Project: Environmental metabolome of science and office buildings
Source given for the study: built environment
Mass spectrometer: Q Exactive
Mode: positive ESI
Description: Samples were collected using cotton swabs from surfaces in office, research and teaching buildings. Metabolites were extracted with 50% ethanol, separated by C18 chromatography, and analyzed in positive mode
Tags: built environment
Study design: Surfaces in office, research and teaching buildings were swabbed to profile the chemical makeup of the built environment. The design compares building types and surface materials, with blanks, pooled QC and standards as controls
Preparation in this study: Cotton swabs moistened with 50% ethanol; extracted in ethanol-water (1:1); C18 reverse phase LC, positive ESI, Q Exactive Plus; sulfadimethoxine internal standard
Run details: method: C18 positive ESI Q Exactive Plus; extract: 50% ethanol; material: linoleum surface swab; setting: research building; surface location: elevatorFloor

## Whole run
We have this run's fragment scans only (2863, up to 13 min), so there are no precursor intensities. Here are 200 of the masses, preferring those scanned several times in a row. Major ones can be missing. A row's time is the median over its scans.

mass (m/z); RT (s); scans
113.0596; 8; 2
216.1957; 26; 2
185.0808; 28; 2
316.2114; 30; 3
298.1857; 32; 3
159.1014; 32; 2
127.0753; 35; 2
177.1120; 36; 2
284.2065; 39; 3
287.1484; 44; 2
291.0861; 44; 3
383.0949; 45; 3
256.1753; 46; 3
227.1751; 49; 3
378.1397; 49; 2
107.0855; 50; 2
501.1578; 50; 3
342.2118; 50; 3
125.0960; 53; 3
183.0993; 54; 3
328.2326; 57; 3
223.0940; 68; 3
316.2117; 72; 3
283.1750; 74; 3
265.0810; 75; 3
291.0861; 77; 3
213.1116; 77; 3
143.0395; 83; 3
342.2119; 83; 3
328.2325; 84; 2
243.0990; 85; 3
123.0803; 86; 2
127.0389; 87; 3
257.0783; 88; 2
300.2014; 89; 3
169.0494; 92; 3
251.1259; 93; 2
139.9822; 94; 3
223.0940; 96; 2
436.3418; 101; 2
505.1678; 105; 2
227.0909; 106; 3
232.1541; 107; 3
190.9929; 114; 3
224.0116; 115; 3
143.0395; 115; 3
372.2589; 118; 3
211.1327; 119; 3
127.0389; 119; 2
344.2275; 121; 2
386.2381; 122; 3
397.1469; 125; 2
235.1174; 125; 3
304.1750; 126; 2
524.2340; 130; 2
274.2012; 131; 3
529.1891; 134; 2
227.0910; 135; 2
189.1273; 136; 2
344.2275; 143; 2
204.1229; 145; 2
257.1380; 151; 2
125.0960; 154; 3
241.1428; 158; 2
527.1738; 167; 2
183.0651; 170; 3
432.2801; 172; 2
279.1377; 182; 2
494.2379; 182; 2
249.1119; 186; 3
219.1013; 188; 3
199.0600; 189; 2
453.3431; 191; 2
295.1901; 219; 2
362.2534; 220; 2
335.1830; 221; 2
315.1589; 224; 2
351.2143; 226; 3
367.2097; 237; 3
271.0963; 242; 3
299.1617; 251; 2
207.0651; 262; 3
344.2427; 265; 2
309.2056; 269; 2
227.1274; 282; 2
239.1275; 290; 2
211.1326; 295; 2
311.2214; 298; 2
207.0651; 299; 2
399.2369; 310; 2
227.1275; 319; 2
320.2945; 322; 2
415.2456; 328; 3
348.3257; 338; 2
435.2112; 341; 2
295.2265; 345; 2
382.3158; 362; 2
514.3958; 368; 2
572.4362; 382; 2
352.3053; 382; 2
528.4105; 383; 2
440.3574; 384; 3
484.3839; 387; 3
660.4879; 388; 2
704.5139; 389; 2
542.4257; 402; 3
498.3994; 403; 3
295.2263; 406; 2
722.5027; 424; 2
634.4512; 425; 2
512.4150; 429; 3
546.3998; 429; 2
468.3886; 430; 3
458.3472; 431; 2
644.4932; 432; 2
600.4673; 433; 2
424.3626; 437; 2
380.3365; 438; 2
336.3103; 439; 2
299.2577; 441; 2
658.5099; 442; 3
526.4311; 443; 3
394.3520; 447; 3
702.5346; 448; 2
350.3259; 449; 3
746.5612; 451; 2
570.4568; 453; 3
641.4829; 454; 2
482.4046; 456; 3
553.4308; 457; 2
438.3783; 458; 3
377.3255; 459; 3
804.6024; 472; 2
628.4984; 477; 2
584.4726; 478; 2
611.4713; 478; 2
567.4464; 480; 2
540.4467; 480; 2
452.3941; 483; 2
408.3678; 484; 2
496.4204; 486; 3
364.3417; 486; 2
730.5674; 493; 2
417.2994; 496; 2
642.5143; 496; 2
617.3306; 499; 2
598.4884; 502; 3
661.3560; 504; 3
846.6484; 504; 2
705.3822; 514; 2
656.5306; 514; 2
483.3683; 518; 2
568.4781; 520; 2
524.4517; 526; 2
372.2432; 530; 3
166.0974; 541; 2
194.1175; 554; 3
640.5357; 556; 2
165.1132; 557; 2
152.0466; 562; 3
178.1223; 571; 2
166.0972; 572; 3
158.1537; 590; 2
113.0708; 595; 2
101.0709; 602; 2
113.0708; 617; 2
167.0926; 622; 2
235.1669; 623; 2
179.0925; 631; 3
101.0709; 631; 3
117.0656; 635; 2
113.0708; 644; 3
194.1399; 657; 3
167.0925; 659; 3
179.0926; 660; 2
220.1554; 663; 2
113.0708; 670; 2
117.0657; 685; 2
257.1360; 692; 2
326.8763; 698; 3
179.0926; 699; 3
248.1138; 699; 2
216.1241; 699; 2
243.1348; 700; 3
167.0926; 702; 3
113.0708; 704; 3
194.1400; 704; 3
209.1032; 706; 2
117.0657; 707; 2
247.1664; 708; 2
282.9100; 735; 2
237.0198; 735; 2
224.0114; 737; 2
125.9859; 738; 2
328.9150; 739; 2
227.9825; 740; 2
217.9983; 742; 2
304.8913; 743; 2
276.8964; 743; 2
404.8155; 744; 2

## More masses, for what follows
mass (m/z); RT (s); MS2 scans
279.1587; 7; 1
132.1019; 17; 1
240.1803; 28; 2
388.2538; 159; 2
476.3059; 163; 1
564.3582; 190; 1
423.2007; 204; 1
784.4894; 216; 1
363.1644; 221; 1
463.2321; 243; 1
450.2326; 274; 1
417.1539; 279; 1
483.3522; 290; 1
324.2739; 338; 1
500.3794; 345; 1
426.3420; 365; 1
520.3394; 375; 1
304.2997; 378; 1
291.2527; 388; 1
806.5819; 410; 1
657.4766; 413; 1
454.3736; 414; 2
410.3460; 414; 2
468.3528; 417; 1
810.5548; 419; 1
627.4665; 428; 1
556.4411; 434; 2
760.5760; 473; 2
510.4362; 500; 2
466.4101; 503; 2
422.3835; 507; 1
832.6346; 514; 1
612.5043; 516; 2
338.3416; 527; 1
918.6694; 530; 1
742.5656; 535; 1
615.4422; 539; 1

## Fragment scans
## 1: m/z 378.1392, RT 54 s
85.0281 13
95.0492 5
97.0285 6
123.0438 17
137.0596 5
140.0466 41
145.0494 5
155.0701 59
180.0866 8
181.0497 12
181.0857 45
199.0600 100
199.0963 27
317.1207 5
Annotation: [M+NH4]+ of C15H20O10: Glucosyringic acid, COc1cc(C(=O)O)cc(OC)c1OC1OC(CO)C(O)C(O)C1O, or an isomer much like it. Class: Tannins.
Chance of each structure for C15H20O10 [M+NH4]+:
Glucosyringic acid, COc1cc(C(=O)O)cc(OC)c1OC1OC(CO)C(O)C(O)C1O, p=0.35
Benzoic acid + 1O, 2MeO, O-Hex, COc1cc(C(=O)OC2OC(CO)C(O)C(O)C2O)cc(OC)c1O, p=0.18
not listed, p=0.47
Peaks:
85.0281: C4H5O2+
95.0492: C6H7O+
97.0285: C5H5O2+
123.0438: C7H7O2+
137.0596: C8H9O2+
140.0466: C7H8O3+•
145.0494: C6H9O4+
155.0701: C8H11O3+
180.0866: C6H14NO5+
181.0497: C9H9O4+
181.0857: C10H13O3+
199.0600: C9H11O5+
199.0963: C10H15O4+

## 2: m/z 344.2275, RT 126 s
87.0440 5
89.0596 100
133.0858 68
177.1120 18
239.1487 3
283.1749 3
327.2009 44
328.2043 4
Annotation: C14H30O8, seen as [M+NH4]+; assigned to heptaethylene glycol, OCCOCCOCCOCCOCCOCCOCCO. Class: Organooxygen compounds.
Chance of each structure for C14H30O8 [M+NH4]+:
heptaethylene glycol, OCCOCCOCCOCCOCCOCCOCCO, p=0.96
not listed, p=0.04
Peaks:
87.0440: C4H7O2+
89.0596: C4H9O2+ (*CCOCCO)
133.0858: C6H13O3+ (*CCOCCOCCO)
177.1120: C8H17O4+ (*CCOCCOCCOCCO)
327.2009: C14H31O8+ (loss of NH3)

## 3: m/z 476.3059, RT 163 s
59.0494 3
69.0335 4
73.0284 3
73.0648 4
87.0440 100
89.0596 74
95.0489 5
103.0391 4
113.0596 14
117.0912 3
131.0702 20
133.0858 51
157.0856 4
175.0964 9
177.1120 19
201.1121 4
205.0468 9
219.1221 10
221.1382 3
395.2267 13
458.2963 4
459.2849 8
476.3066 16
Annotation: [M+NH4]+ of C20H42O11, probably decaethylene glycol, OCCOCCOCCOCCOCCOCCOCCOCCOCCOCCO. Class: Organooxygen compounds.
Chance of each structure for C20H42O11 [M+NH4]+:
decaethylene glycol, OCCOCCOCCOCCOCCOCCOCCOCCOCCOCCO, p=0.71
COC(COCCOCCOCCOCCOCCOCCOCCOCCO)OC, p=0.03
not listed, p=0.26
Peaks:
73.0648: C4H9O+
87.0440: C4H7O2+
89.0596: C4H9O2+ (*CCOCCO)
95.0489: C6H7O+
113.0596: C6H9O2+
131.0702: C6H11O3+
133.0858: C6H13O3+ (*CCOCCOCCO)
175.0964: C8H15O4+
177.1120: C8H17O4+ (*CCOCCOCCOCCO)
219.1221: C10H19O5+
395.2267: C18H35O9+
458.2963: C20H44NO10+ (loss of H2O)
476.3066: C20H46NO11+ precursor

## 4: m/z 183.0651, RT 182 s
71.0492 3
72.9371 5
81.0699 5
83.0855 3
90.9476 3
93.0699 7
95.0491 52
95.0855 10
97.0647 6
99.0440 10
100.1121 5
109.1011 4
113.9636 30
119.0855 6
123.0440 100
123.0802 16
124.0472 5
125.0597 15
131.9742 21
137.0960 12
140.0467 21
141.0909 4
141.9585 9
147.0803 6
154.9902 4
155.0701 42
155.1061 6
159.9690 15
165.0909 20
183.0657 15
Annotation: Formula C9H10O4, ion [M+H]+. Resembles Syringaldehyde (COc1cc(C=O)cc(OC)c1O) but not peak for peak; possibly an isomer. Belongs to Benzenoids / Phenols.
Peaks:
95.0491: C6H7O+ (loss of C3H4O3)
123.0440: C7H7O2+ (loss of C2H4O2)
140.0467: C7H8O3+•
155.0701: C8H11O3+ (loss of CO)
183.0657: C9H11O4+ precursor

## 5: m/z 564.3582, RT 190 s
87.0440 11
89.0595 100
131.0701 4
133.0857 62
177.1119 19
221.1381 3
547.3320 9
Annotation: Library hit: dodecaethylene glycol; C24H50O13; [M+NH4]+; O(CCOCCOCCOCCOCCO)CCOCCOCCOCCOCCOCCOCCO. (Organic oxygen compounds > Organooxygen compounds).
Peaks:
87.0440: C4H7O2+
89.0595: C4H9O2+ (*CCOCCO)
131.0701: C6H11O3+
133.0857: C6H13O3+ (*CCOCCOCCO)
177.1119: C8H17O4+ (*CCOCCOCCOCCO)
221.1381: C10H21O5+ (*CCOCCOCCOCCOCCO)
547.3320: C24H51O13+ (loss of NH3)

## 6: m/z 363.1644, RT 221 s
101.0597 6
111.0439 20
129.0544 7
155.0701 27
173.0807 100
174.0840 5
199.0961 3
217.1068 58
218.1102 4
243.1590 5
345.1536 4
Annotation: [M+H]+ of C16H26O9; best candidate, uncertain: O=C(O)CCCCC(=O)OCCOCCOC(=O)CCCCC(=O)O. Class: Carboxylic acids and derivatives.
Chance of each structure for C16H26O9 [M+H]+:
O=C(O)CCCCC(=O)OCCOCCOC(=O)CCCCC(=O)O, p=0.57
not listed, p=0.43
Peaks:
101.0597: C5H9O2+
111.0439: C6H7O2+
129.0544: C6H9O3+
155.0701: C8H11O3+
173.0807: C8H13O4+
217.1068: C10H17O5+
243.1590: C13H23O4+

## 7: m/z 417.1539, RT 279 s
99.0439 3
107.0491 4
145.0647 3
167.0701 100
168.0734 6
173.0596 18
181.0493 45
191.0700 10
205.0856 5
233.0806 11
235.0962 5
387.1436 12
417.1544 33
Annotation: [M+H-H2O]+ of C22H26O9; best candidate, uncertain: Ciwujiatone, COc1cc(C(=O)C2COC(c3cc(OC)c(O)c(OC)c3)C2CO)cc(OC)c1O. Class: Furanoid lignans.
Chance of each structure for C22H26O9 [M+H-H2O]+:
Ciwujiatone, COc1cc(C(=O)C2COC(c3cc(OC)c(O)c(OC)c3)C2CO)cc(OC)c1O, p=0.57
COc1cc(C2OCC3C2COC3(O)c2cc(OC)c(O)c(OC)c2)cc(OC)c1O (in silico), p=0.03
not listed, p=0.40
Peaks:
167.0701: C9H11O3+
173.0596: C11H9O2+
181.0493: C9H9O4+
191.0700: C11H11O3+
205.0856: C12H13O3+
233.0806: C13H13O4+
235.0962: C13H15O4+
387.1436: C21H23O7+ (loss of CH2O)
417.1544: C22H25O8+ precursor

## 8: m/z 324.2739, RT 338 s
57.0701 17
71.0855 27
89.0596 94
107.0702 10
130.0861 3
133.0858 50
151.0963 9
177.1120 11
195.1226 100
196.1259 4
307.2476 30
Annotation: [M+NH4]+ of C16H34O5; best candidate, uncertain: CCCCCCCCOCCOCCOCCOCCO. Class: Organooxygen compounds.
Chance of each structure for C16H34O5 [M+NH4]+:
CCCCCCCCOCCOCCOCCOCCO, p=0.65
not listed, p=0.35
Peaks:
57.0701: C4H9+
71.0855: C5H11+
89.0596: C4H9O2+
107.0702: C4H11O3+
133.0858: C6H13O3+
151.0963: C6H15O4+
177.1120: C8H17O4+
195.1226: C8H19O5+
307.2476: C16H35O5+ (loss of NH3)

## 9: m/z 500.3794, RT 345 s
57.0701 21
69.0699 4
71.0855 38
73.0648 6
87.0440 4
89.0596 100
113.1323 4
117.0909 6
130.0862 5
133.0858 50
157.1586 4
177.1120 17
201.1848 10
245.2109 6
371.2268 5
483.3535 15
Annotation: [M+NH4]+ of C24H50O9; best candidate, uncertain: CCCCCCCCOCCOCCOCCOCCOCCOCCOCCOCCO. Class: Organooxygen compounds.
Chance of each structure for C24H50O9 [M+NH4]+:
CCCCCCCCOCCOCCOCCOCCOCCOCCOCCOCCO, p=0.65
not listed, p=0.35
Peaks:
57.0701: C4H9+
71.0855: C5H11+
73.0648: C4H9O+
87.0440: C4H7O2+
89.0596: C4H9O2+
117.0909: C6H13O2+
133.0858: C6H13O3+
157.1586: C10H21O+
177.1120: C8H17O4+
201.1848: C12H25O2+
245.2109: C14H29O3+
371.2268: C16H35O9+
483.3535: C24H51O9+ (loss of NH3)

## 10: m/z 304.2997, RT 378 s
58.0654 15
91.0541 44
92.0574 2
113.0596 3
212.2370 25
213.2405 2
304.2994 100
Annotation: [M]+ of C21H38N: Benzododecinium, CCCCCCCCCCCC[N+](C)(C)Cc1ccccc1, or an isomer much like it. Class: Benzene and substituted derivatives.
Peaks:
58.0654: C3H8N+
91.0541: C7H7+
212.2370: C14H30N+ (loss of C7H8)
304.2994: C21H38N+ precursor

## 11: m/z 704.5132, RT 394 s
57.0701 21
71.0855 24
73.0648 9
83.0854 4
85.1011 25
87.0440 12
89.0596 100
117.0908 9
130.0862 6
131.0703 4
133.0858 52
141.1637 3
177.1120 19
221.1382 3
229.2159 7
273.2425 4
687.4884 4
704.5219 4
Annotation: Tentatively CCCCCCCCCCOCCOCCOCCOCCOCCOCCOCCOCCOCCOCCOCCOCCO or a related isomer (C34H70O13, [M+NH4]+). Class: Organooxygen compounds.
Peaks:
57.0701: C4H9+
71.0855: C5H11+
73.0648: C4H9O+
83.0854: C6H11+
85.1011: C6H13+
87.0440: C4H7O2+
89.0596: C4H9O2+
117.0908: C6H13O2+
133.0858: C6H13O3+
177.1120: C8H17O4+
229.2159: C14H29O2+
273.2425: C16H33O3+
687.4884: C34H71O13+ (loss of NH3)
704.5219: C34H74NO13+ precursor

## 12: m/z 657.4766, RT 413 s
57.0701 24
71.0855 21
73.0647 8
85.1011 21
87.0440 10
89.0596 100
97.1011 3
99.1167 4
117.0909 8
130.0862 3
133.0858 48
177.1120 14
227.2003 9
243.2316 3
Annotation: Tentatively CCCCCCCCCCCOCCOCCOCCOCCOCCOCCOCCOCCOCCOCCOCCO or a related isomer (C33H68O12, [M+H]+). Class: Organooxygen compounds.
Peaks:
57.0701: C4H9+
71.0855: C5H11+
73.0647: C4H9O+
85.1011: C6H13+
87.0440: C4H7O2+
89.0596: C4H9O2+
117.0909: C6H13O2+
133.0858: C6H13O3+
177.1120: C8H17O4+
227.2003: C14H27O2+

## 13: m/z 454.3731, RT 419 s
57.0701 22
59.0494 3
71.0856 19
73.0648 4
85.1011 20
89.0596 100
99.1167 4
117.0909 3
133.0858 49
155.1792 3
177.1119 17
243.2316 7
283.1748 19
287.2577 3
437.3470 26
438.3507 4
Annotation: Tentatively CCCCCCCCCCCOCCOCCOCCOCCOCCOCCO or a related isomer (C23H48O7, [M+NH4]+). Class: Organooxygen compounds.
Peaks:
57.0701: C4H9+
71.0856: C5H11+
73.0648: C4H9O+
85.1011: C6H13+
89.0596: C4H9O2+
133.0858: C6H13O3+
177.1119: C8H17O4+
243.2316: C15H31O2+
283.1748: C12H27O7+
437.3470: C23H49O7+ (loss of NH3)

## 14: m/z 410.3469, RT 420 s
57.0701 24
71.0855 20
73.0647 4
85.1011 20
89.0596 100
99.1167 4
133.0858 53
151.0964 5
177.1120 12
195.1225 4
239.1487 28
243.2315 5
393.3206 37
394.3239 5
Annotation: Tentatively 2-[2-[2-[2-(2-undecoxyethoxy)ethoxy]ethoxy]ethoxy]ethanol, CCCCCCCCCCCOCCOCCOCCOCCOCCO or a related isomer (C21H44O6, [M+NH4]+). Class: Organooxygen compounds.
Peaks:
57.0701: C4H9+
71.0855: C5H11+
85.1011: C6H13+
151.0964: C6H15O4+
239.1487: C10H23O6+
393.3206: C21H45O6+ (loss of NH3)

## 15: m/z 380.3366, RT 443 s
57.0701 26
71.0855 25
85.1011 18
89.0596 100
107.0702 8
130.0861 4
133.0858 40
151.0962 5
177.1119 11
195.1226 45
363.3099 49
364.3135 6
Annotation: [M+NH4]+ of C20H42O5; probably 3,6,9,12-Tetraoxatetracosan-1-ol, CCCCCCCCCCCCOCCOCCOCCOCCO or a near isomer. Class: Organooxygen compounds.
Peaks:
57.0701: C4H9+
71.0855: C5H11+
85.1011: C6H13+
107.0702: C4H11O3+
151.0962: C6H15O4+
195.1226: C8H19O5+
363.3099: C20H43O5+ (loss of NH3)

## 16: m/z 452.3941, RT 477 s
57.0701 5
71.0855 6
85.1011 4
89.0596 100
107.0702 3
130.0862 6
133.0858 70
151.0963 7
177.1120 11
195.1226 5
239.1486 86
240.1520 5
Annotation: [M+NH4]+ of C24H50O6; probably CCCCCCCCCCCCCCOCCOCCOCCOCCOCCO or a near isomer. Class: Organooxygen compounds.
Peaks:
57.0701: C4H9+
71.0855: C5H11+
85.1011: C6H13+
151.0963: C6H15O4+
195.1226: C8H19O5+
239.1486: C10H23O6+

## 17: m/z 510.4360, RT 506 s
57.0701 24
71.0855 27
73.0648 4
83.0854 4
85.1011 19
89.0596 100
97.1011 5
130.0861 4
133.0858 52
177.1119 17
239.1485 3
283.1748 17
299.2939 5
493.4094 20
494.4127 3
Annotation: Tentatively CCCCCCCCCCCCCCCOCCOCCOCCOCCOCCOCCO or a related isomer (C27H56O7, [M+NH4]+). Class: Organooxygen compounds.
Peaks:
57.0701: C4H9+
71.0855: C5H11+
73.0648: C4H9O+
85.1011: C6H13+
97.1011: C7H13+
283.1748: C12H27O7+
493.4094: C27H57O7+ (loss of NH3)

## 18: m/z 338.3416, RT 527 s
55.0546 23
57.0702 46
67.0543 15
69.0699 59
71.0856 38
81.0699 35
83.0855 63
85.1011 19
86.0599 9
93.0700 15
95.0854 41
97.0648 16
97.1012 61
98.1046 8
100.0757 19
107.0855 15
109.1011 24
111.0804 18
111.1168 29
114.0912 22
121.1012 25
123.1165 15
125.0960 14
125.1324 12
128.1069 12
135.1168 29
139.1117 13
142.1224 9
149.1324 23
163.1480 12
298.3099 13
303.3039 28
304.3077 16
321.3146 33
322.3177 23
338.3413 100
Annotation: Lipid FA 22:1 amide (C22H43NO, [M+H]+), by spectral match. Belongs to fatty acid amide.
Peaks:
55.0546: C4H7+
57.0702: C4H9+
67.0543: C5H7+
69.0699: C5H9+
71.0856: C5H11+
81.0699: C6H9+
83.0855: C6H11+
85.1011: C6H13+
86.0599: C4H8NO+
93.0700: C7H9+
95.0854: C7H11+
97.0648: C6H9O+
97.1012: C7H13+
100.0757: C5H10NO+
107.0855: C8H11+
109.1011: C8H13+
111.0804: C7H11O+
111.1168: C8H15+
114.0912: C6H12NO+
121.1012: C9H13+
123.1165: C9H15+
125.0960: C8H13O+
125.1324: C9H17+
128.1069: C7H14NO+
135.1168: C10H15+
139.1117: C9H15O+
142.1224: C8H16NO+
149.1324: C11H17+
163.1480: C12H19+
303.3039: C22H39+ (loss of H2O + NH3)
321.3146: C22H41O+ (loss of NH3)
338.3413: C22H44NO+ precursor

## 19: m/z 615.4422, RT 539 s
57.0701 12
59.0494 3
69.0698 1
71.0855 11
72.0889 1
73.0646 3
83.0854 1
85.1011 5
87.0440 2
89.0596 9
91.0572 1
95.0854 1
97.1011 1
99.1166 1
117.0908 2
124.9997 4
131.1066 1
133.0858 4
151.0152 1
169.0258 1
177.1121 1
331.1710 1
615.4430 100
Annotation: Tentatively CCCCCCCCCCCCCCCCCC(=O)OCCOCCOCCOCCOCCOCCOCCO or a related isomer (C32H64O9, [M+Na]+). This ion alone may not settle the call.
Peaks:
57.0701: C4H9+
59.0494: C3H7O+
69.0698: C5H9+
71.0855: C5H11+
73.0646: C4H9O+
83.0854: C6H11+
85.1011: C6H13+
87.0440: C4H7O2+
95.0854: C7H11+
97.1011: C7H13+
99.1166: C7H15+
117.0908: C6H13O2+
131.1066: C7H15O2+
615.4430: C32H64NaO9+ precursor

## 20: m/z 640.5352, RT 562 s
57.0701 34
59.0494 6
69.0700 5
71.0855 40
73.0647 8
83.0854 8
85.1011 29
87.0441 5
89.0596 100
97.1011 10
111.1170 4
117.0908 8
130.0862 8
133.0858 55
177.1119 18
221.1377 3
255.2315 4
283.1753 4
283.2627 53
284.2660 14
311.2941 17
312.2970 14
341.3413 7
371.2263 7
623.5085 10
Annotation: Tentatively CCCCCCCCCCCCCCCCCCOCCOCCOCCOCCOCCOCCOCCOCCO or a related isomer (C34H70O9, [M+NH4]+). Class: Organooxygen compounds.
Peaks:
57.0701: C4H9+
59.0494: C3H7O+
69.0700: C5H9+
71.0855: C5H11+
73.0647: C4H9O+
83.0854: C6H11+
85.1011: C6H13+
87.0441: C4H7O2+
97.1011: C7H13+
111.1170: C8H15+
117.0908: C6H13O2+
255.2315: C16H31O2+
283.2627: C18H35O2+
311.2941: C20H39O2+
341.3413: C22H45O2+
371.2263: C16H35O9+
623.5085: C34H71O9+ (loss of NH3)

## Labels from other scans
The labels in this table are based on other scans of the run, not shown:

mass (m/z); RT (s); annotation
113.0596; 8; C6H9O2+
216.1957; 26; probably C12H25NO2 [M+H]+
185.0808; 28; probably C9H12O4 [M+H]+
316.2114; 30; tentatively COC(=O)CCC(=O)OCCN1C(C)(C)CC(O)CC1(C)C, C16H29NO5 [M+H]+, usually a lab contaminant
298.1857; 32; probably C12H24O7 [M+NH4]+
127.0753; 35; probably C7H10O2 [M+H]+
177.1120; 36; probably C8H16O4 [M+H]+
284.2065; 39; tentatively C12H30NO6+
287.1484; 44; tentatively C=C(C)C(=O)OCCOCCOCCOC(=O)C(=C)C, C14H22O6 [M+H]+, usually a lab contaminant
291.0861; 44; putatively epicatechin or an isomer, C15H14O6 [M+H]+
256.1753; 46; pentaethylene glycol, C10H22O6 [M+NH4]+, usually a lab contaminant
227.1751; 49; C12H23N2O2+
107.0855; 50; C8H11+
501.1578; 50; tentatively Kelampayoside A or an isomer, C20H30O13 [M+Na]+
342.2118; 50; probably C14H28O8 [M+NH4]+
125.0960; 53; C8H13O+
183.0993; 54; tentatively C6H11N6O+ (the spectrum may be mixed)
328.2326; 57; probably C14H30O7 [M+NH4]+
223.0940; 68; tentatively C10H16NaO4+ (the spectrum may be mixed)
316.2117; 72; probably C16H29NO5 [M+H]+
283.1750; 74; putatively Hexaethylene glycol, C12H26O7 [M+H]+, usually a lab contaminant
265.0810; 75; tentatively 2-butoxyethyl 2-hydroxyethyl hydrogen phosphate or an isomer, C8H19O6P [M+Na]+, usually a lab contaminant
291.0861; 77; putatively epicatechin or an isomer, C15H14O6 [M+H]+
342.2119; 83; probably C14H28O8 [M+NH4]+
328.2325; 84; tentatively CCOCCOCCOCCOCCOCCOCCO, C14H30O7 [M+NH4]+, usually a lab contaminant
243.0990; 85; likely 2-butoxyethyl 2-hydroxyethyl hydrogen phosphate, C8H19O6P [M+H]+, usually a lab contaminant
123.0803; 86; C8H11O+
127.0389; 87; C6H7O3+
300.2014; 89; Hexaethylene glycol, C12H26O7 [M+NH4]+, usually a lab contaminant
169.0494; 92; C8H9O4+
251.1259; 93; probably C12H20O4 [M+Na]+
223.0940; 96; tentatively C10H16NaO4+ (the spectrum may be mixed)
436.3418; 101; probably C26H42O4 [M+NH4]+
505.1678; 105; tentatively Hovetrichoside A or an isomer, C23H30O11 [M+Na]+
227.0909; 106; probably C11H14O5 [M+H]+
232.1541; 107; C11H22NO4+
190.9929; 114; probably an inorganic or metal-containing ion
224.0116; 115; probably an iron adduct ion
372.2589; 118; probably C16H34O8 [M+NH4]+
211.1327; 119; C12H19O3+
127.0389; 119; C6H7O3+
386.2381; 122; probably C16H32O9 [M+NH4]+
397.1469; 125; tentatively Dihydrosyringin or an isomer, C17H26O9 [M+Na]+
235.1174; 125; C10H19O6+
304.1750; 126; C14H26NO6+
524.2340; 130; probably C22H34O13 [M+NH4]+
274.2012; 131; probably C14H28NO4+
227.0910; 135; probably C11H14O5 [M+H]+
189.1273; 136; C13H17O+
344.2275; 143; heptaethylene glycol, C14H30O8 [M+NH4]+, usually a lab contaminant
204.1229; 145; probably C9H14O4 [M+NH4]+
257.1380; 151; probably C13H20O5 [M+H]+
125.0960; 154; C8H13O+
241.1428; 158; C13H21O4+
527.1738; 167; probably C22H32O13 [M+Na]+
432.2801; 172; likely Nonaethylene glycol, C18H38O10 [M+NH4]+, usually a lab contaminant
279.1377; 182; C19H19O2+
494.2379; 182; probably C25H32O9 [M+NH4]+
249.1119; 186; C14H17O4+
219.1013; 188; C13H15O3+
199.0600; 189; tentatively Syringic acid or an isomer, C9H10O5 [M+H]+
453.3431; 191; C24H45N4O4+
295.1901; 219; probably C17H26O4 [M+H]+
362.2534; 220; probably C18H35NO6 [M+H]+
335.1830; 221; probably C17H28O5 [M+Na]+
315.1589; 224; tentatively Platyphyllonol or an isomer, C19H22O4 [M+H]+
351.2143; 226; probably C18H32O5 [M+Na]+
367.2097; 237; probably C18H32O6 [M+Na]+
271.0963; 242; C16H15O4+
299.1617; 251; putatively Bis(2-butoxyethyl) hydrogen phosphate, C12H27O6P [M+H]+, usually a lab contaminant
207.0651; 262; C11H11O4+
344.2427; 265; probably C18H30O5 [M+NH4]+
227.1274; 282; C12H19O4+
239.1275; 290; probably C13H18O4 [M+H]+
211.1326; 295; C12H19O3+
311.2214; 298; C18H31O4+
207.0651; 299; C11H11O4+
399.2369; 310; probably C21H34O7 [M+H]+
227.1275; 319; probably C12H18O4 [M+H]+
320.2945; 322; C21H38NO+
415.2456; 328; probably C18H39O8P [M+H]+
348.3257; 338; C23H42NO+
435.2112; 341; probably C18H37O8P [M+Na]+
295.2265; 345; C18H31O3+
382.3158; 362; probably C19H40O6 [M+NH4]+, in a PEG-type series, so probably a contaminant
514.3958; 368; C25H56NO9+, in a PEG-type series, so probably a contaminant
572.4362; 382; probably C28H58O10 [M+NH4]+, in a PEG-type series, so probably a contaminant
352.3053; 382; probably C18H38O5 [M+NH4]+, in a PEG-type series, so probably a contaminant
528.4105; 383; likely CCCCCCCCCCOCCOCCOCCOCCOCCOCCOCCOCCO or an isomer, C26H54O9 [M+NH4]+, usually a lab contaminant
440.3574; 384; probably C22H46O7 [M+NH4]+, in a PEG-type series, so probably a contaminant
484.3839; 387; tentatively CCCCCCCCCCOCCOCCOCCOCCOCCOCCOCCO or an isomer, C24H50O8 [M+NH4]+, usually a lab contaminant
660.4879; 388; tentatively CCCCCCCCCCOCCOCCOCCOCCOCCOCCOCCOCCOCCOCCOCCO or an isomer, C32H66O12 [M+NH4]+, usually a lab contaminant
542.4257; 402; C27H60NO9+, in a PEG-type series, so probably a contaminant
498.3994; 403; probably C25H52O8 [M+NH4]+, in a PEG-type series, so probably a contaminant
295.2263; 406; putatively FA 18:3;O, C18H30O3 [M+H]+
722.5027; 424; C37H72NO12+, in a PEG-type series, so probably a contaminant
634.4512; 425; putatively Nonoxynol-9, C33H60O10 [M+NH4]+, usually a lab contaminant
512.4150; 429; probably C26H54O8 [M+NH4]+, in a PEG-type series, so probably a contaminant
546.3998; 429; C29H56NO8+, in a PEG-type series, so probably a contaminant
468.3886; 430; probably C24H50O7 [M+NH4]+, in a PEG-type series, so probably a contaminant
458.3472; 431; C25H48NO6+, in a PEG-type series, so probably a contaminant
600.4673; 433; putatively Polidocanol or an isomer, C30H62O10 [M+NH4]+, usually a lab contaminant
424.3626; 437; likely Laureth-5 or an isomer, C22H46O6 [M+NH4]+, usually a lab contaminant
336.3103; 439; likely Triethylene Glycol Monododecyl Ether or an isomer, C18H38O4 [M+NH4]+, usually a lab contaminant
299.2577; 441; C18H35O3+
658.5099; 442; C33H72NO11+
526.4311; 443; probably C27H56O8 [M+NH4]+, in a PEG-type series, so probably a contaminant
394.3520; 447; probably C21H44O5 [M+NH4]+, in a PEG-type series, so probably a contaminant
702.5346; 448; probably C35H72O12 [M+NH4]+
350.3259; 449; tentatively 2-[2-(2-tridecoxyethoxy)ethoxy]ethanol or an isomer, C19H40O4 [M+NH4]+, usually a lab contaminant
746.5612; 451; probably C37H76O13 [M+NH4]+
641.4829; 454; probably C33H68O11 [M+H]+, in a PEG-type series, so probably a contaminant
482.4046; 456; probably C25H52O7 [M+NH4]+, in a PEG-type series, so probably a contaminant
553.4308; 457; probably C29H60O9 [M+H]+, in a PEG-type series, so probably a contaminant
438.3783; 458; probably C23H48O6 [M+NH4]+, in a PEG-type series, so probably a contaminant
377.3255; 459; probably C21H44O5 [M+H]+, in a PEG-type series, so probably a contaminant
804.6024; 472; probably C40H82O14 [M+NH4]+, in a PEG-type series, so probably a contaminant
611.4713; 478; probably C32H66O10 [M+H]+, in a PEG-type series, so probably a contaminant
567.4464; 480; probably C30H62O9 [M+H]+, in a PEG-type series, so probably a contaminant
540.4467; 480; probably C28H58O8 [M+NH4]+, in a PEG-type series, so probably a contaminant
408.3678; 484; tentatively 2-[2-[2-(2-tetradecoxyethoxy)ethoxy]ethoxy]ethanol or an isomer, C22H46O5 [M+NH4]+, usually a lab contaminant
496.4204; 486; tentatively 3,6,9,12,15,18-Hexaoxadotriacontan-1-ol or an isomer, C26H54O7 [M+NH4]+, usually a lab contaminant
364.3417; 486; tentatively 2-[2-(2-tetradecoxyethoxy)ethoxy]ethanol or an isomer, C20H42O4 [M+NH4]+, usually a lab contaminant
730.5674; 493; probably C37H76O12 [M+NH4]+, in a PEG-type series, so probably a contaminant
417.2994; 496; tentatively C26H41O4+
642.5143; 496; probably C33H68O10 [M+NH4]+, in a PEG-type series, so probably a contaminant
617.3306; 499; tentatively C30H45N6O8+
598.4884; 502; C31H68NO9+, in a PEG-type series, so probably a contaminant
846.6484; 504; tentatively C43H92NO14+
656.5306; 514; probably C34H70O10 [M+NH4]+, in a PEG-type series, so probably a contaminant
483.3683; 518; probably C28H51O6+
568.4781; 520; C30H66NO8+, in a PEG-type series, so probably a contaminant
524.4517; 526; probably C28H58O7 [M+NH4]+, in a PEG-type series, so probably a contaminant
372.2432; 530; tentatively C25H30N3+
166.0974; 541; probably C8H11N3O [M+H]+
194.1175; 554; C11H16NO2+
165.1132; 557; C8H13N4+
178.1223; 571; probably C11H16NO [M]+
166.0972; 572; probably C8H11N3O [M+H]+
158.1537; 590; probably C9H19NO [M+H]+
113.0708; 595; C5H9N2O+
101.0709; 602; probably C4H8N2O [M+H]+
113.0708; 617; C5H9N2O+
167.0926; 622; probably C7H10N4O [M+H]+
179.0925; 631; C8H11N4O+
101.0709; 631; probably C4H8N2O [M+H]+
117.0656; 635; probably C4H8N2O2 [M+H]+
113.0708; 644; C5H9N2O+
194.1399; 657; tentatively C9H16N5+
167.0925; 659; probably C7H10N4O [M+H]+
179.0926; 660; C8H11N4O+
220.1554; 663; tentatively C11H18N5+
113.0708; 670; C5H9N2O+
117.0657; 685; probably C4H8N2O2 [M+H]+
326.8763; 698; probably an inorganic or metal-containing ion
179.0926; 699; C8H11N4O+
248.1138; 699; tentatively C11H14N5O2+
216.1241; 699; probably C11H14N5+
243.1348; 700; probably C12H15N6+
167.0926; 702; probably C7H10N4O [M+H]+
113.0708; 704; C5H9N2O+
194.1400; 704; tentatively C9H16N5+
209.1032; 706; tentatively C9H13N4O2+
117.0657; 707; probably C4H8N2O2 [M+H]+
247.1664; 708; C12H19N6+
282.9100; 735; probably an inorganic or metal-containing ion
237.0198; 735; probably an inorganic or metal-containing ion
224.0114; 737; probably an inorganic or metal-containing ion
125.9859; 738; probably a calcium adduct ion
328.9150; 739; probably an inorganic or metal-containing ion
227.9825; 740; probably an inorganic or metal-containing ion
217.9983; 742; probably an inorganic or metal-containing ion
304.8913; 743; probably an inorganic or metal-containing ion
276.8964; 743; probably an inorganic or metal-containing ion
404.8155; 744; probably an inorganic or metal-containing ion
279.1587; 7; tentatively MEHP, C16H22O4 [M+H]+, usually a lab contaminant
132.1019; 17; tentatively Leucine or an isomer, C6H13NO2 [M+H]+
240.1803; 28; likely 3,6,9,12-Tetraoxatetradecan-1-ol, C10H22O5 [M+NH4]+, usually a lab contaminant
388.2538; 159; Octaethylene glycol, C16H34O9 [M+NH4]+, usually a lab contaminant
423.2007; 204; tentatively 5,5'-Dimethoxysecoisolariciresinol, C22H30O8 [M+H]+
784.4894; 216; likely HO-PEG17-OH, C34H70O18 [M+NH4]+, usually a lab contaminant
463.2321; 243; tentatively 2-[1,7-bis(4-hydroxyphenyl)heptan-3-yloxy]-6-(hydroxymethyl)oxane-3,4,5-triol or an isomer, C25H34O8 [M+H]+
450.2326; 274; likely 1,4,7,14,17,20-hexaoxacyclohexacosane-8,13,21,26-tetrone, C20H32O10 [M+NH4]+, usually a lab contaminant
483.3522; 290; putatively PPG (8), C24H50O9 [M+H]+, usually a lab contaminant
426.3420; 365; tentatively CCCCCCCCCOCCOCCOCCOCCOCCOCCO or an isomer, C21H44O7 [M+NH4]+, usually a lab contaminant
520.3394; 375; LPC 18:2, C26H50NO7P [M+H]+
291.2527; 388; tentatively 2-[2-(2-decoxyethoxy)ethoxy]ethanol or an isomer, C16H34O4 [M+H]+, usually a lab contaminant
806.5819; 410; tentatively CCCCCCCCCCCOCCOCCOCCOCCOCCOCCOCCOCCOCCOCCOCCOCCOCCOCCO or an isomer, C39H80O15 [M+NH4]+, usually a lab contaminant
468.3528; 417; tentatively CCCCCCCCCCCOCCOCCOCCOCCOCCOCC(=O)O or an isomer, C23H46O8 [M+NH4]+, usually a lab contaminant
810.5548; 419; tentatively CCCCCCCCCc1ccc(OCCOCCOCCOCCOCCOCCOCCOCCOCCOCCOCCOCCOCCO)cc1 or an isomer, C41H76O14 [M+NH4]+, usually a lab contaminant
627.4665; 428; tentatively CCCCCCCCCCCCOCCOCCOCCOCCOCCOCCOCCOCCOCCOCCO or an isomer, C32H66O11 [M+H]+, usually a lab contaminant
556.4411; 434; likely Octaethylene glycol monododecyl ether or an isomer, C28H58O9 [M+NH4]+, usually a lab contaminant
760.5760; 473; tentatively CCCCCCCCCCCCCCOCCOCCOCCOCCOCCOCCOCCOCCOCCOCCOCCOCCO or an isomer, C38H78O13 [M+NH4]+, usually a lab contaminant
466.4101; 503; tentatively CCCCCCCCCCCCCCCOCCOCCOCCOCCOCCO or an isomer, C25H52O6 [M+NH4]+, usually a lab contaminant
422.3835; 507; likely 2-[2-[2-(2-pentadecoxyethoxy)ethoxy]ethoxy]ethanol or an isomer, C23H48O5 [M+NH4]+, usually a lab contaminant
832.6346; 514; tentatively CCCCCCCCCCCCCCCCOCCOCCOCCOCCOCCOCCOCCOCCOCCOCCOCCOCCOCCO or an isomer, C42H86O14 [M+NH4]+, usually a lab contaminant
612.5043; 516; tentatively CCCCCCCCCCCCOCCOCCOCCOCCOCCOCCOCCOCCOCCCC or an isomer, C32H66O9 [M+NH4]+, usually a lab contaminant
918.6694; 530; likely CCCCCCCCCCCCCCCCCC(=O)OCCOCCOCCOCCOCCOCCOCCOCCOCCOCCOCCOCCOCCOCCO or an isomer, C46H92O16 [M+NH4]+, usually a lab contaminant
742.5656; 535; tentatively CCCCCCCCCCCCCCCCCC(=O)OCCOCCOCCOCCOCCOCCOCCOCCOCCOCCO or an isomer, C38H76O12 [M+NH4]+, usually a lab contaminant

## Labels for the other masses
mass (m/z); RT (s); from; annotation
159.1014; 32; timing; probably [M+H-H2O]+ of the molecule that gives 177.1120 (C8H16O4)
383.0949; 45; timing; probably [M+Na]+ of the molecule that gives 378.1397 (Glucosyringic acid or an isomer)
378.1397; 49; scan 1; Glucosyringic acid or an isomer, C15H20O10 [M+NH4]+
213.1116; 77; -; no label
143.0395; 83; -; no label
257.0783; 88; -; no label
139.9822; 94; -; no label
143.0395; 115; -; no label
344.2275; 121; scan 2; heptaethylene glycol, C14H30O8 [M+NH4]+, usually a lab contaminant
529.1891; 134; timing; probably [M+Na]+ of the molecule that gives 524.2340 (C22H34O13)
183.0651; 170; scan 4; tentatively Syringaldehyde or an isomer, C9H10O4 [M+H]+
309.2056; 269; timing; probably [M+H-H2O]+ of the molecule that gives 344.2427 (C18H30O5)
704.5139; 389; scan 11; tentatively CCCCCCCCCCOCCOCCOCCOCCOCCOCCOCCOCCOCCOCCOCCOCCO or an isomer, C34H70O13 [M+NH4]+, usually a lab contaminant
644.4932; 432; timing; probably [M+NH4]+ of the molecule that gives 627.4665 (tentatively CCCCCCCCCCCCOCCOCCOCCOCCOCCOCCOCCOCCOCCOCCO or an isomer), usually a lab contaminant
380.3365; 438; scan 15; likely 3,6,9,12-Tetraoxatetracosan-1-ol or an isomer, C20H42O5 [M+NH4]+, usually a lab contaminant
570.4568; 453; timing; probably [M+NH4]+ of the molecule that gives 553.4308 (C29H60O9), in a PEG-type series, so probably a contaminant
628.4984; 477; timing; probably [M+NH4]+ of the molecule that gives 611.4713 (C32H66O10), in a PEG-type series, so probably a contaminant
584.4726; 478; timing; probably [M+NH4]+ of the molecule that gives 567.4464 (C30H62O9), in a PEG-type series, so probably a contaminant
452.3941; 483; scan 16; likely CCCCCCCCCCCCCCOCCOCCOCCOCCOCCO or an isomer, C24H50O6 [M+NH4]+, usually a lab contaminant
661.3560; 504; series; likely a PEG-type polymer or detergent, in a series with steps of C2H4O
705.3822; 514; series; likely a PEG-type polymer or detergent, in a series with steps of C2H4O
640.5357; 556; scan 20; tentatively CCCCCCCCCCCCCCCCCCOCCOCCOCCOCCOCCOCCOCCOCCO or an isomer, C34H70O9 [M+NH4]+, usually a lab contaminant
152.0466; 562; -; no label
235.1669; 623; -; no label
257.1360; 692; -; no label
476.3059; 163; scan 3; likely decaethylene glycol, C20H42O11 [M+NH4]+, usually a lab contaminant
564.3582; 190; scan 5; putatively dodecaethylene glycol, C24H50O13 [M+NH4]+, usually a lab contaminant
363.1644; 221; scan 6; tentatively O=C(O)CCCCC(=O)OCCOCCOC(=O)CCCCC(=O)O, C16H26O9 [M+H]+, usually a lab contaminant
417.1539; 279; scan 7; tentatively Ciwujiatone, C22H26O9 [M+H-H2O]+
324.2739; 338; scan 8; tentatively CCCCCCCCOCCOCCOCCOCCO, C16H34O5 [M+NH4]+, usually a lab contaminant
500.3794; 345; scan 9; tentatively CCCCCCCCOCCOCCOCCOCCOCCOCCOCCOCCO, C24H50O9 [M+NH4]+, usually a lab contaminant
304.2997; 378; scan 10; Benzododecinium or an isomer, C21H38N [M]+, usually a lab contaminant
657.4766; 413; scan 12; tentatively CCCCCCCCCCCOCCOCCOCCOCCOCCOCCOCCOCCOCCOCCOCCO or an isomer, C33H68O12 [M+H]+, usually a lab contaminant
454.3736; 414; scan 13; tentatively CCCCCCCCCCCOCCOCCOCCOCCOCCOCCO or an isomer, C23H48O7 [M+NH4]+, usually a lab contaminant
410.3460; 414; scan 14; tentatively 2-[2-[2-[2-(2-undecoxyethoxy)ethoxy]ethoxy]ethoxy]ethanol or an isomer, C21H44O6 [M+NH4]+, usually a lab contaminant
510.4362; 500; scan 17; tentatively CCCCCCCCCCCCCCCOCCOCCOCCOCCOCCOCCO or an isomer, C27H56O7 [M+NH4]+, usually a lab contaminant
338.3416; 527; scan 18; putatively FA 22:1 amide, C22H43NO [M+H]+, usually a lab contaminant
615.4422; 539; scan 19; tentatively CCCCCCCCCCCCCCCCCC(=O)OCCOCCOCCOCCOCCOCCOCCO or an isomer, C32H64O9 [M+Na]+, usually a lab contaminant

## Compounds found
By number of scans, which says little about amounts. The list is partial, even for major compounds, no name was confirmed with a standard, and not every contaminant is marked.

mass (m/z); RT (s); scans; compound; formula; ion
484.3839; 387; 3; tentatively CCCCCCCCCCOCCOCCOCCOCCOCCOCCOCCO or an isomer, usually a lab contaminant; C24H50O8; [M+NH4]+
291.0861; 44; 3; putatively epicatechin or an isomer; C15H14O6; [M+H]+
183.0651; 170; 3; tentatively Syringaldehyde or an isomer; C9H10O4; [M+H]+
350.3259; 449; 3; tentatively 2-[2-(2-tridecoxyethoxy)ethoxy]ethanol or an isomer, usually a lab contaminant; C19H40O4; [M+NH4]+
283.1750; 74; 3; putatively Hexaethylene glycol, usually a lab contaminant; C12H26O7; [M+H]+
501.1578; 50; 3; tentatively Kelampayoside A or an isomer; C20H30O13; [M+Na]+
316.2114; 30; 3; tentatively COC(=O)CCC(=O)OCCN1C(C)(C)CC(O)CC1(C)C, usually a lab contaminant; C16H29NO5; [M+H]+
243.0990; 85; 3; likely 2-butoxyethyl 2-hydroxyethyl hydrogen phosphate, usually a lab contaminant; C8H19O6P; [M+H]+
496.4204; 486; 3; tentatively 3,6,9,12,15,18-Hexaoxadotriacontan-1-ol or an isomer, usually a lab contaminant; C26H54O7; [M+NH4]+
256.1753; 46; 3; pentaethylene glycol, usually a lab contaminant; C10H22O6; [M+NH4]+
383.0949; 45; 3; Glucosyringic acid or an isomer; C15H20O10; probably [M+Na]+
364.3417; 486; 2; tentatively 2-[2-(2-tetradecoxyethoxy)ethoxy]ethanol or an isomer, usually a lab contaminant; C20H42O4; [M+NH4]+
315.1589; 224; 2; tentatively Platyphyllonol or an isomer; C19H22O4; [M+H]+
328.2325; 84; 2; tentatively CCOCCOCCOCCOCCOCCOCCO, usually a lab contaminant; C14H30O7; [M+NH4]+
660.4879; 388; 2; tentatively CCCCCCCCCCOCCOCCOCCOCCOCCOCCOCCOCCOCCOCCOCCO or an isomer, usually a lab contaminant; C32H66O12; [M+NH4]+
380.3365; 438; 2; likely 3,6,9,12-Tetraoxatetracosan-1-ol or an isomer, usually a lab contaminant; C20H42O5; [M+NH4]+
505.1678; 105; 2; tentatively Hovetrichoside A or an isomer; C23H30O11; [M+Na]+
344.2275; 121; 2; heptaethylene glycol, usually a lab contaminant; C14H30O8; [M+NH4]+
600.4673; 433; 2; putatively Polidocanol or an isomer, usually a lab contaminant; C30H62O10; [M+NH4]+
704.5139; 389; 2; tentatively CCCCCCCCCCOCCOCCOCCOCCOCCOCCOCCOCCOCCOCCOCCOCCO or an isomer, usually a lab contaminant; C34H70O13; [M+NH4]+
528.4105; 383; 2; likely CCCCCCCCCCOCCOCCOCCOCCOCCOCCOCCOCCO or an isomer, usually a lab contaminant; C26H54O9; [M+NH4]+
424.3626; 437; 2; likely Laureth-5 or an isomer, usually a lab contaminant; C22H46O6; [M+NH4]+
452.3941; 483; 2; likely CCCCCCCCCCCCCCOCCOCCOCCOCCOCCO or an isomer, usually a lab contaminant; C24H50O6; [M+NH4]+
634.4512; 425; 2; putatively Nonoxynol-9, usually a lab contaminant; C33H60O10; [M+NH4]+
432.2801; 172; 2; likely Nonaethylene glycol, usually a lab contaminant; C18H38O10; [M+NH4]+
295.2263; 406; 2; putatively FA 18:3;O; C18H30O3; [M+H]+
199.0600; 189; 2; tentatively Syringic acid or an isomer; C9H10O5; [M+H]+
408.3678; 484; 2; tentatively 2-[2-[2-(2-tetradecoxyethoxy)ethoxy]ethoxy]ethanol or an isomer, usually a lab contaminant; C22H46O5; [M+NH4]+
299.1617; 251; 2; putatively Bis(2-butoxyethyl) hydrogen phosphate, usually a lab contaminant; C12H27O6P; [M+H]+
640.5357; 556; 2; tentatively CCCCCCCCCCCCCCCCCCOCCOCCOCCOCCOCCOCCOCCOCCO or an isomer, usually a lab contaminant; C34H70O9; [M+NH4]+
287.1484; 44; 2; tentatively C=C(C)C(=O)OCCOCCOCCOC(=O)C(=C)C, usually a lab contaminant; C14H22O6; [M+H]+
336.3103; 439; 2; likely Triethylene Glycol Monododecyl Ether or an isomer, usually a lab contaminant; C18H38O4; [M+NH4]+
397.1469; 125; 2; tentatively Dihydrosyringin or an isomer; C17H26O9; [M+Na]+
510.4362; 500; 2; tentatively CCCCCCCCCCCCCCCOCCOCCOCCOCCOCCOCCO or an isomer, usually a lab contaminant; C27H56O7; [M+NH4]+
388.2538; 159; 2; Octaethylene glycol, usually a lab contaminant; C16H34O9; [M+NH4]+
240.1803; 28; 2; likely 3,6,9,12-Tetraoxatetradecan-1-ol, usually a lab contaminant; C10H22O5; [M+NH4]+
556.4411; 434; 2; likely Octaethylene glycol monododecyl ether or an isomer, usually a lab contaminant; C28H58O9; [M+NH4]+
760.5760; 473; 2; tentatively CCCCCCCCCCCCCCOCCOCCOCCOCCOCCOCCOCCOCCOCCOCCOCCOCCO or an isomer, usually a lab contaminant; C38H78O13; [M+NH4]+
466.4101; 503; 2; tentatively CCCCCCCCCCCCCCCOCCOCCOCCOCCOCCO or an isomer, usually a lab contaminant; C25H52O6; [M+NH4]+
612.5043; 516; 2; tentatively CCCCCCCCCCCCOCCOCCOCCOCCOCCOCCOCCOCCOCCCC or an isomer, usually a lab contaminant; C32H66O9; [M+NH4]+
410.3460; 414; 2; tentatively 2-[2-[2-[2-(2-undecoxyethoxy)ethoxy]ethoxy]ethoxy]ethanol or an isomer, usually a lab contaminant; C21H44O6; [M+NH4]+
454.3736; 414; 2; tentatively CCCCCCCCCCCOCCOCCOCCOCCOCCOCCO or an isomer, usually a lab contaminant; C23H48O7; [M+NH4]+
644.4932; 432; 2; tentatively CCCCCCCCCCCCOCCOCCOCCOCCOCCOCCOCCOCCOCCOCCO or an isomer, usually a lab contaminant; C32H66O11; probably [M+NH4]+
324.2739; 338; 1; tentatively CCCCCCCCOCCOCCOCCOCCO, usually a lab contaminant; C16H34O5; [M+NH4]+
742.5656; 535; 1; tentatively CCCCCCCCCCCCCCCCCC(=O)OCCOCCOCCOCCOCCOCCOCCOCCOCCOCCO or an isomer, usually a lab contaminant; C38H76O12; [M+NH4]+
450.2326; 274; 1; likely 1,4,7,14,17,20-hexaoxacyclohexacosane-8,13,21,26-tetrone, usually a lab contaminant; C20H32O10; [M+NH4]+
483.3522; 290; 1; putatively PPG (8), usually a lab contaminant; C24H50O9; [M+H]+
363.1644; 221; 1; tentatively O=C(O)CCCCC(=O)OCCOCCOC(=O)CCCCC(=O)O, usually a lab contaminant; C16H26O9; [M+H]+
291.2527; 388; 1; tentatively 2-[2-(2-decoxyethoxy)ethoxy]ethanol or an isomer, usually a lab contaminant; C16H34O4; [M+H]+
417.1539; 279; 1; tentatively Ciwujiatone; C22H26O9; [M+H-H2O]+
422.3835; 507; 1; likely 2-[2-[2-(2-pentadecoxyethoxy)ethoxy]ethoxy]ethanol or an isomer, usually a lab contaminant; C23H48O5; [M+NH4]+
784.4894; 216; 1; likely HO-PEG17-OH, usually a lab contaminant; C34H70O18; [M+NH4]+
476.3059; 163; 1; likely decaethylene glycol, usually a lab contaminant; C20H42O11; [M+NH4]+
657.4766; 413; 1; tentatively CCCCCCCCCCCOCCOCCOCCOCCOCCOCCOCCOCCOCCOCCOCCO or an isomer, usually a lab contaminant; C33H68O12; [M+H]+
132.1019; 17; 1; tentatively Leucine or an isomer; C6H13NO2; [M+H]+
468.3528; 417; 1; tentatively CCCCCCCCCCCOCCOCCOCCOCCOCCOCC(=O)O or an isomer, usually a lab contaminant; C23H46O8; [M+NH4]+
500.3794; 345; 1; tentatively CCCCCCCCOCCOCCOCCOCCOCCOCCOCCOCCO, usually a lab contaminant; C24H50O9; [M+NH4]+
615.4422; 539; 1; tentatively CCCCCCCCCCCCCCCCCC(=O)OCCOCCOCCOCCOCCOCCOCCO or an isomer, usually a lab contaminant; C32H64O9; [M+Na]+
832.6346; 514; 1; tentatively CCCCCCCCCCCCCCCCOCCOCCOCCOCCOCCOCCOCCOCCOCCOCCOCCOCCOCCO or an isomer, usually a lab contaminant; C42H86O14; [M+NH4]+
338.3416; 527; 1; putatively FA 22:1 amide, usually a lab contaminant; C22H43NO; [M+H]+
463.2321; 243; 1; tentatively 2-[1,7-bis(4-hydroxyphenyl)heptan-3-yloxy]-6-(hydroxymethyl)oxane-3,4,5-triol or an isomer; C25H34O8; [M+H]+
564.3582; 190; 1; putatively dodecaethylene glycol, usually a lab contaminant; C24H50O13; [M+NH4]+
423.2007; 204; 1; tentatively 5,5'-Dimethoxysecoisolariciresinol; C22H30O8; [M+H]+
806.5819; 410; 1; tentatively CCCCCCCCCCCOCCOCCOCCOCCOCCOCCOCCOCCOCCOCCOCCOCCOCCOCCO or an isomer, usually a lab contaminant; C39H80O15; [M+NH4]+
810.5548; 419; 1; tentatively CCCCCCCCCc1ccc(OCCOCCOCCOCCOCCOCCOCCOCCOCCOCCOCCOCCOCCO)cc1 or an isomer, usually a lab contaminant; C41H76O14; [M+NH4]+
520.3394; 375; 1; LPC 18:2; C26H50NO7P; [M+H]+
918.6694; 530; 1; likely CCCCCCCCCCCCCCCCCC(=O)OCCOCCOCCOCCOCCOCCOCCOCCOCCOCCOCCOCCOCCOCCO or an isomer, usually a lab contaminant; C46H92O16; [M+NH4]+
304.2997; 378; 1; Benzododecinium or an isomer, usually a lab contaminant; C21H38N; [M]+
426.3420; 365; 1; tentatively CCCCCCCCCOCCOCCOCCOCCOCCOCCO or an isomer, usually a lab contaminant; C21H44O7; [M+NH4]+
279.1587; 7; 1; tentatively MEHP, usually a lab contaminant; C16H22O4; [M+H]+